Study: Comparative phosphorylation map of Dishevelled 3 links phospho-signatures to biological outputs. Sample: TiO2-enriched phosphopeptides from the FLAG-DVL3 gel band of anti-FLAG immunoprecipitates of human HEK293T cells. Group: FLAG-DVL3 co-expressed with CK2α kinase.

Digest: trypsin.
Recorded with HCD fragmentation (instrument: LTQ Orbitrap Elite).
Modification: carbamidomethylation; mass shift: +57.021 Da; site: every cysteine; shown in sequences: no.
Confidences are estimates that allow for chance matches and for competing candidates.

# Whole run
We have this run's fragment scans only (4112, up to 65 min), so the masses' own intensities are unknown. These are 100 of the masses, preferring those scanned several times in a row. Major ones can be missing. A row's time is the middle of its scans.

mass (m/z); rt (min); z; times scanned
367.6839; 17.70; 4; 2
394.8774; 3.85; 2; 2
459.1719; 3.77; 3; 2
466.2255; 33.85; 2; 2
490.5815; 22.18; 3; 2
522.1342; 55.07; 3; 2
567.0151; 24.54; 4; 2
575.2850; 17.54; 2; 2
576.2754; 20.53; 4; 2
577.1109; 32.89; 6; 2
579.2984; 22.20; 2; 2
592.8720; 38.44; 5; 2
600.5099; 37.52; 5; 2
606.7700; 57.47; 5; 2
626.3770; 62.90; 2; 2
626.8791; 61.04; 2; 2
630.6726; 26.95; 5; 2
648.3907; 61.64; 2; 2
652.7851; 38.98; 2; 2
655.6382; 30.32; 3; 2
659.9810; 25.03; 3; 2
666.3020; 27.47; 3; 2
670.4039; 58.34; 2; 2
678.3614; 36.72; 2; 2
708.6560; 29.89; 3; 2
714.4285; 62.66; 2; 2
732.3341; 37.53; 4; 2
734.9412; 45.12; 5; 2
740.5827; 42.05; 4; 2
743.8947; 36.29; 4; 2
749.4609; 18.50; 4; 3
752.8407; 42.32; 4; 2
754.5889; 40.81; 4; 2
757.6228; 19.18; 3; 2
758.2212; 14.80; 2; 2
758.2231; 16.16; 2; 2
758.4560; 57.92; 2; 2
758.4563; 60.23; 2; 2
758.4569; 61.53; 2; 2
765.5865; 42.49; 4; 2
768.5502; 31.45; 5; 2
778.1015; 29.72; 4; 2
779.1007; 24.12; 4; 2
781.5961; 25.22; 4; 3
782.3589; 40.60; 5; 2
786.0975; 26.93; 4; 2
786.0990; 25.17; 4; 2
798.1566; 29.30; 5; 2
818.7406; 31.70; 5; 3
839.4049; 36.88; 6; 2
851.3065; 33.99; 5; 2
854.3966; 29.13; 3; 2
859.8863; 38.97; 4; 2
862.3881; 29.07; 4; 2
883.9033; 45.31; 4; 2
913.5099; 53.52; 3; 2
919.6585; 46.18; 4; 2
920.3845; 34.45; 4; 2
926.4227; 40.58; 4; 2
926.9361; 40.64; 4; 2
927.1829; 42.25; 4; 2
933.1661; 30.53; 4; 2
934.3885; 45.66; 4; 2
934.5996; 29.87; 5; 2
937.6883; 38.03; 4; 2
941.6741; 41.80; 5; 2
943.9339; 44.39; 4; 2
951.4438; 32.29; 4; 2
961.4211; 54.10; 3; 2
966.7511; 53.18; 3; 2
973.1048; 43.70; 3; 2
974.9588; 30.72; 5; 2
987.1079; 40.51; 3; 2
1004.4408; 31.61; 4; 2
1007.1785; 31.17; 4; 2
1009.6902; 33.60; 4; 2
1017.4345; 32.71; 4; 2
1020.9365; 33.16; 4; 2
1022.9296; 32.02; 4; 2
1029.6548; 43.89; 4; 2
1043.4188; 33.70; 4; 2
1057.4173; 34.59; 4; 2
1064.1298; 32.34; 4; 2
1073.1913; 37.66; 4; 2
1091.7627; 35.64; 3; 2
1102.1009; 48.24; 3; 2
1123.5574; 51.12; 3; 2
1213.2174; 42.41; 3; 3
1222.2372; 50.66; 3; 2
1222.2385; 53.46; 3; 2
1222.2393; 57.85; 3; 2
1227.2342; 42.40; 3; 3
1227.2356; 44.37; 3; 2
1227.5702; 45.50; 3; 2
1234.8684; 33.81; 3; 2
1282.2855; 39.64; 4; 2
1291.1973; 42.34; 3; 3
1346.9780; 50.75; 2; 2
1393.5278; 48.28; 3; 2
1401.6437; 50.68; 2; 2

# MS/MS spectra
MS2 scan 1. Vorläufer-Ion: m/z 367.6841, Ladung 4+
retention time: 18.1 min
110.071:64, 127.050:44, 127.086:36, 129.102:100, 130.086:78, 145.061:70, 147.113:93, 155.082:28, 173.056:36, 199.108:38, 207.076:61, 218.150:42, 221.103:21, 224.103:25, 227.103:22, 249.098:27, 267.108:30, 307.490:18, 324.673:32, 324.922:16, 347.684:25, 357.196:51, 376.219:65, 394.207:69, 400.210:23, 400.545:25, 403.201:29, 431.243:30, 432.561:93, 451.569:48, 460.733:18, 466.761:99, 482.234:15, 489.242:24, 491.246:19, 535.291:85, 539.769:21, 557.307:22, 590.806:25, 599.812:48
Fragment annotation: y1 at 147.11, y2 at 218.15, y4 at 376.22, y5 at 491.25, y8^2 at 431.24, y9^2 at 466.76, y10^2 at 535.29, y10^3 at 357.20, y11^2 at 599.81, y11^3 at 400.21, y12^3 at 432.56, y12^4 at 324.67, y13^3 at 451.57, b2 at 173.06, b9^2 at 489.24, y1-18 at 129.10, y1-17 at 130.09, y11-18^2 at 590.81, a2 at 145.06, int. GP-28 at 127.09, int. GP at 155.08, int. PE-28 at 199.11, int. PE at 227.10, int. EH-18 at 249.10, int. EH at 267.11, immonium H at 110.07, y12^4 isotope at 324.92, y11^3 isotope at 400.55
Match: DGPEHATRLN[Deamidated]GTAK (very high, 99%)
From: Segment polarity protein dishevelled homolog DVL-3 (DVL3, Q92997)

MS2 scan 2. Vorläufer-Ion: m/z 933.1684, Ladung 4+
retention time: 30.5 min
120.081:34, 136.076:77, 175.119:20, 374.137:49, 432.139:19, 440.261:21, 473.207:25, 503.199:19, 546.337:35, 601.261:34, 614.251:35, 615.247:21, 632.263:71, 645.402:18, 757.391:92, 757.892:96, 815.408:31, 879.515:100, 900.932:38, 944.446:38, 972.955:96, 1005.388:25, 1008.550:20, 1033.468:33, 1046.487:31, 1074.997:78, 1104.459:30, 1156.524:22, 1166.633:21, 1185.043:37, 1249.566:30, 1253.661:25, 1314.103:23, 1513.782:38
Fragment annotation: y1 at 175.12, y5 at 546.34, y6 at 645.40, y8 at 879.52, y8^2 at 440.26, y9 at 1008.55, y11 at 1166.63, y12 at 1253.66, y14 at 1513.78, y14^2 at 757.39, y17^2 at 900.93, y18^2 at 944.45, y19^2 at 972.96, y20^2 at 1046.49, y21^2 at 1075.00, y22^2 at 1156.52, y23^2 at 1185.04, y24^2 at 1249.57, y29^3 at 1033.47, b7 at 632.26, b10 at 1005.39, b11 at 1104.46, b7-18 at 614.25, b7-17 at 615.25, int. PM[Oxidation]E at 374.14, int. PM[Oxidation]EV at 473.21, int. PM[Oxidation]EVQ at 601.26, immonium F at 120.08, immonium Y at 136.08, y14^2 isotope at 757.89
Match: QGSGSSQPM[Oxidation]EVQEGYGFGSGDDPYSSAEPHVSGVKR (high, 90%)
From: Transcription intermediary factor 1-beta (TRIM28, Q13263)

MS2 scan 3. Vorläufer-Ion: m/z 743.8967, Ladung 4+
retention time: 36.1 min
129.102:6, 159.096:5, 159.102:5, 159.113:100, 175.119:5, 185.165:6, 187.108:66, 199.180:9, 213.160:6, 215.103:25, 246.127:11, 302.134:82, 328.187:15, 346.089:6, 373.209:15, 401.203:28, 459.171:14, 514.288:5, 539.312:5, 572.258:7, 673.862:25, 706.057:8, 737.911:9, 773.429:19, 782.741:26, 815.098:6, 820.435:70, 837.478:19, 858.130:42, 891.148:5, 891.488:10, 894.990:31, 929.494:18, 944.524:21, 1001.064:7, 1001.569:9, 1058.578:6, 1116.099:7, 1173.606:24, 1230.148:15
Fragment annotation: y1 at 175.12, y9^2 at 539.31, y12^2 at 673.86, y13^2 at 737.91, y14^2 at 773.43, y15^2 at 837.48, y16^2 at 894.99, y17^2 at 944.52, y18^2 at 1001.06, y19^2 at 1058.58, y19^3 at 706.06, y20^2 at 1116.10, y21^2 at 1173.61, y21^3 at 782.74, y22^2 at 1230.15, y22^3 at 820.44, y23^3 at 858.13, y24^3 at 891.15, y25^3 at 929.49, b2 at 187.11, b3 at 302.13, b4 at 401.20, b5 at 514.29, a2 at 159.11, a4 at 373.21, int. VI-28 at 185.17, int. VI at 213.16, int. VD at 215.10, int. DVI at 328.19, int. DDD at 346.09, int. LDDD at 459.17, y24^3 isotope at 891.49, y18^2 isotope at 1001.57
Match: SVDVILDDDLVDKAKPGDRVQVVGTYR (very high, 99%)
From: DNA replication licensing factor MCM3 (MCM3, P25205)

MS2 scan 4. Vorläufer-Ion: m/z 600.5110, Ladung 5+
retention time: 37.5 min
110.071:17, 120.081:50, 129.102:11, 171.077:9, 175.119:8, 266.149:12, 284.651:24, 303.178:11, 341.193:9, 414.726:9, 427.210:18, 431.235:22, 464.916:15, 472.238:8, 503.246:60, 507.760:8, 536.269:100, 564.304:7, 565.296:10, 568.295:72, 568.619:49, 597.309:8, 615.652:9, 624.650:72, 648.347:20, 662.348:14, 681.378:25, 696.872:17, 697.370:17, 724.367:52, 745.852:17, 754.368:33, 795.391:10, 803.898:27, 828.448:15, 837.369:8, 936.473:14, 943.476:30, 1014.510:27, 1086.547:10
Fragment annotation: y1 at 175.12, y2 at 303.18, y3 at 431.24, y4 at 568.30, y4^2 at 284.65, y5 at 681.38, y5^2 at 341.19, y6 at 828.45, y6^2 at 414.73, y7 at 943.48, y7^2 at 472.24, y8 at 1014.51, y8^2 at 507.76, y9^2 at 564.30, y11^2 at 648.35, y12^2 at 696.87, y12^3 at 464.92, b10^3 at 427.21, b12^2 at 754.37, b12^3 at 503.25, b13^2 at 803.90, b13^3 at 536.27, b14^3 at 568.62, b16^2 at 936.47, b16^3 at 624.65, b17^3 at 662.35, b19^3 at 724.37, b12-17^2 at 745.85, b13-17^2 at 795.39, int. PPA at 266.15, int. PPALAD at 565.30, immonium H at 110.07, immonium F at 120.08, y12^2 isotope at 697.37
Match: RERPQDRPEDLDVPPALADFIHQQR (very high, 99%)
From: Exosome complex component 10 (EXOSC10, Q01780)

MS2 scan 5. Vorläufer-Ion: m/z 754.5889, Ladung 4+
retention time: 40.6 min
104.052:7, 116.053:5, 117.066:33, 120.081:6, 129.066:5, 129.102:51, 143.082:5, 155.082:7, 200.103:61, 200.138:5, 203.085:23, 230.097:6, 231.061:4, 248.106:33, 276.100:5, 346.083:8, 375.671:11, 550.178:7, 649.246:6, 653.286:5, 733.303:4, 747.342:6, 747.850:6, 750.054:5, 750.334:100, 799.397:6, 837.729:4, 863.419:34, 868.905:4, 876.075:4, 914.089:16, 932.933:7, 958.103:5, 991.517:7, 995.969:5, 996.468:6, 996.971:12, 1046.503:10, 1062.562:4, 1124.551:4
Fragment annotation: y5 at 653.29, y6 at 750.33, y6^2 at 375.67, y7 at 863.42, y6-17 at 733.30, immonium M at 104.05, immonium F at 120.08
Match: SM[Oxidation]DQDFGVVKEEISDDNARLPCFNGR (low, 60%) or none of these (low, 40%)
From: Segment polarity protein dishevelled homolog DVL-2 (DVL2, O14641), if the peptide is right

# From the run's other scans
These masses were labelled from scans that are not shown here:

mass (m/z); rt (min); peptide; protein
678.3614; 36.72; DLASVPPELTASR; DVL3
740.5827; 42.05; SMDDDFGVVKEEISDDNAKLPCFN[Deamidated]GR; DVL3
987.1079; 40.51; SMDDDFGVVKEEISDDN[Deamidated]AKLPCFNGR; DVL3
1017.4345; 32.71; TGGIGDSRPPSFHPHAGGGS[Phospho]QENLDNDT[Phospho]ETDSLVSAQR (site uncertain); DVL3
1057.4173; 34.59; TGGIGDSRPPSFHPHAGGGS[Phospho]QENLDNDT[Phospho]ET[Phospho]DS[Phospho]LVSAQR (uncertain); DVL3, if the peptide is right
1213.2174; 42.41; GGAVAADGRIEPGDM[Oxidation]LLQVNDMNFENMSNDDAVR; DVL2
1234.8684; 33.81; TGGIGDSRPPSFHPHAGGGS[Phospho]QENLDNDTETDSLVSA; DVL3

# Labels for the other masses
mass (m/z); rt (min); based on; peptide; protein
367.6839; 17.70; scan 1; DGPEHATRLN[Deamidated]GTAK; DVL3
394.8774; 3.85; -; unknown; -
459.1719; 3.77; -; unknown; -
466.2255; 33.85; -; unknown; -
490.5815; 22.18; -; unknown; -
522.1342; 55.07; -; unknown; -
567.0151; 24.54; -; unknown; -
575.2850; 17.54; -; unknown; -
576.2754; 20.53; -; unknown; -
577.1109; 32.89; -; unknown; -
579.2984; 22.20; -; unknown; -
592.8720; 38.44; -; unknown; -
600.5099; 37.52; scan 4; RERPQDRPEDLDVPPALADFIHQQR; EXOSC10
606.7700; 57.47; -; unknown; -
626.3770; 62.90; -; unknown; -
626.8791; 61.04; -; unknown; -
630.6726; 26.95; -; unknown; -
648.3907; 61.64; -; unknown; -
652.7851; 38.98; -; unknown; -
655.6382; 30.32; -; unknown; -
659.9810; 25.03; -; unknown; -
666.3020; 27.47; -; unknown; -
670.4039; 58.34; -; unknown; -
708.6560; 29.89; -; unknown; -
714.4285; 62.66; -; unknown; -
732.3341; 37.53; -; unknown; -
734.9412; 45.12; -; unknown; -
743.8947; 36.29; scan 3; SVDVILDDDLVDKAKPGDRVQVVGTYR; MCM3
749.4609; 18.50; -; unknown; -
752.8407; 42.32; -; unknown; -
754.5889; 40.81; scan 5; SM[Oxidation]DQDFGVVKEEISDDNARLPCFNGR (uncertain); DVL2, if the peptide is right
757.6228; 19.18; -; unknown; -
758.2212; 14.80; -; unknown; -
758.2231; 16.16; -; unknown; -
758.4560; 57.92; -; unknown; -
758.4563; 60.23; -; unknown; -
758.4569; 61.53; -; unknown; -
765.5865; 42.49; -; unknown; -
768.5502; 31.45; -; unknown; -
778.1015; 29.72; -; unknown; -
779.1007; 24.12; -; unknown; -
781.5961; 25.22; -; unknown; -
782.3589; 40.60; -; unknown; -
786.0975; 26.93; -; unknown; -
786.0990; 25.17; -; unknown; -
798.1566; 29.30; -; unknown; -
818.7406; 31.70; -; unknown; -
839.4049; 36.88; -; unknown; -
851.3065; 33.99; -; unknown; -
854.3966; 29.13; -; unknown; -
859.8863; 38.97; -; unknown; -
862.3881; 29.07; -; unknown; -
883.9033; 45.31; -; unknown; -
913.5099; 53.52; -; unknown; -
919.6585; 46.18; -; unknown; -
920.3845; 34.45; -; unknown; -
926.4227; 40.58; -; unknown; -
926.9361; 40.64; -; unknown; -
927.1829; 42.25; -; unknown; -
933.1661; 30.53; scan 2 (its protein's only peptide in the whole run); QGSGSSQPM[Oxidation]EVQEGYGFGSGDDPYSSAEPHVSGVKR; TRIM28 (rests on one peptide)
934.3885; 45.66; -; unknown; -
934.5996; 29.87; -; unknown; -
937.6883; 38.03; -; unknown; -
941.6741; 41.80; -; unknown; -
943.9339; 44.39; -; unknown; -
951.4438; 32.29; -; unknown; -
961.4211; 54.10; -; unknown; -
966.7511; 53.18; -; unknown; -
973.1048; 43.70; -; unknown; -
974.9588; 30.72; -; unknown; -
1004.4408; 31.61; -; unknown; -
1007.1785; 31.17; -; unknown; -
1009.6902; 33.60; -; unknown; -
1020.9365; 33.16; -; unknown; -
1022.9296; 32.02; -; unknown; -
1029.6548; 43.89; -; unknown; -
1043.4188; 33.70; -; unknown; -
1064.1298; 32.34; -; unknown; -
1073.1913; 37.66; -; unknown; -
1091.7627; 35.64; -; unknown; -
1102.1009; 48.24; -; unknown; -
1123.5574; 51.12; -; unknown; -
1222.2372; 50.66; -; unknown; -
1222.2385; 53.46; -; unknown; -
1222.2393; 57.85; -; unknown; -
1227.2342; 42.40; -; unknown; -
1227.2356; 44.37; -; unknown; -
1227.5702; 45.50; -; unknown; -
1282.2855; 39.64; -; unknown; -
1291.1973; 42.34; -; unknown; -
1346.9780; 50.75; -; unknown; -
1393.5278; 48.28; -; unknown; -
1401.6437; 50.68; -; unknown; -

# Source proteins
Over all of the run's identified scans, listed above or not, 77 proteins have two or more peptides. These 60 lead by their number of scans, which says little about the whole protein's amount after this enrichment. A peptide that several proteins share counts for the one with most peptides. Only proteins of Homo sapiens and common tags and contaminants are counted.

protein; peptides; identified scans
Segment polarity protein dishevelled homolog DVL-3 (DVL3, Q92997); 70; 197
Heat shock protein HSP 90-beta (HSP90AB1, P08238); 29; 32
Heterogeneous nuclear ribonucleoprotein U-like protein 1 (HNRNPUL1, Q9BUJ2); 19; 24
Segment polarity protein dishevelled homolog DVL-2 (DVL2, O14641); 11; 21
Nucleolar RNA helicase 2 (DDX21, Q9NR30); 14; 18
DNA replication licensing factor MCM3 (MCM3, P25205); 9; 13
X-ray repair cross-complementing protein 5 (XRCC5, P13010); 7; 11
Heat shock protein HSP 90-alpha (HSP90AA1, P07900); 9; 10
N-alpha-acetyltransferase 15, NatA auxiliary subunit (NAA15, Q9BXJ9); 8; 10
Dixin (DIXDC1, Q155Q3); 7; 10
Keratin, type I cytoskeletal 9 (KRT9, P35527), a common contaminant; 9; 9
Endoplasmin (HSP90B1, P14625); 8; 8
Keratin, type II cytoskeletal 1 (KRT1, P04264), a common contaminant; 8; 8
RNA cytosine C(5)-methyltransferase NSUN2 (NSUN2, Q08J23); 6; 8
RNA-binding protein EWS (EWSR1, Q01844); 5; 8
DNA ligase 3 (LIG3, P49916); 7; 7
26S proteasome non-ATPase regulatory subunit 2 (PSMD2, Q13200); 3; 7
Nucleolin (NCL, P19338); 6; 6
RNA-binding protein FUS (FUS, P35637); 5; 6
FACT complex subunit SSRP1 (SSRP1, Q08945); 4; 6
Calnexin (CANX, P27824); 4; 5
ATP-dependent RNA helicase DDX1 (DDX1, Q92499); 4; 5
Coiled-coil domain-containing protein 8 (CCDC8, Q9H0W5); 4; 4
Zinc phosphodiesterase ELAC protein 2 (ELAC2, Q9BQ52); 4; 4
DNA replication licensing factor MCM4 (MCM4, P33991); 4; 4
DNA replication licensing factor MCM5 (MCM5, P33992); 4; 4
Alpha-S2-casein (CSN1S2, P02663, Bos taurus), a common contaminant; 4; 4
Exosome complex component 10 (EXOSC10, Q01780); 3; 4
SRSF protein kinase 1 (SRPK1, Q96SB4); 2; 4
ATP-dependent RNA helicase DHX15 (DHX15, O43143); 3; 3
LIM domain and actin-binding protein 1 (LIMA1, Q9UHB6); 3; 3
A-kinase anchor protein 8-like (AKAP8L, Q9ULX6); 3; 3
Neutral alpha-glucosidase AB (GANAB, Q14697); 3; 3
Transducin-like enhancer protein 3 (TLE3, Q04726); 3; 3
Cell division cycle 5-like protein (CDC5L, Q99459); 3; 3
Interleukin enhancer-binding factor 3 (ILF3, Q12906); 3; 3
General transcription factor 3C polypeptide 3 (GTF3C3, Q9Y5Q9); 3; 3
General transcription and DNA repair factor IIH helicase/translocase subunit XPB (ERCC3, P19447); 3; 3
Keratin, type I cytoskeletal 10 (KRT10, P13645), a common contaminant; 3; 3
Monocarboxylate transporter 1 (SLC16A1, P53985); 3; 3
Coatomer subunit beta (COPB1, P53618); 3; 3
DNA replication licensing factor MCM6 (MCM6, Q14566); 3; 3
Albumin (ALB, P02769, Bos taurus), a common contaminant; 3; 3
Isoform 2 of Phosphatidylinositol 4-kinase beta (PI4KB, Q9UBF8-2); 3; 3
Coatomer subunit beta' (COPB2, P35606); 2; 3
ATP-dependent RNA helicase DDX54 (DDX54, Q8TDD1); 2; 3
AMP deaminase 2 (AMPD2, Q01433); 2; 3
Serine/threonine-protein phosphatase 4 regulatory subunit 3A (PPP4R3A, Q6IN85); 2; 3
Puromycin-sensitive aminopeptidase (NPEPPS, P55786); 2; 3
Alpha-S1-casein (CSN1S1, P02662, Bos taurus), a common contaminant; 2; 3
Activating signal cointegrator 1 complex subunit 2 (ASCC2, Q9H1I8); 2; 2
DnaJ homolog subfamily C member 10 (DNAJC10, Q8IXB1); 2; 2
Sodium/potassium-transporting ATPase subunit alpha-1 (ATP1A1, P05023); 2; 2
Pre-mRNA-processing factor 6 (PRPF6, O94906); 2; 2
Serine/arginine repetitive matrix protein 2 (SRRM2, Q9UQ35); 2; 2
Transducin-like enhancer protein 4 (TLE4, Q04727); 2; 2
Nuclear pore complex protein Nup93 (NUP93, Q8N1F7); 2; 2
Catenin delta-1 (CTNND1, O60716); 2; 2
HBS1-like protein (HBS1L, Q9Y450); 2; 2
Lymphoid-specific helicase (HELLS, Q9NRZ9); 2; 2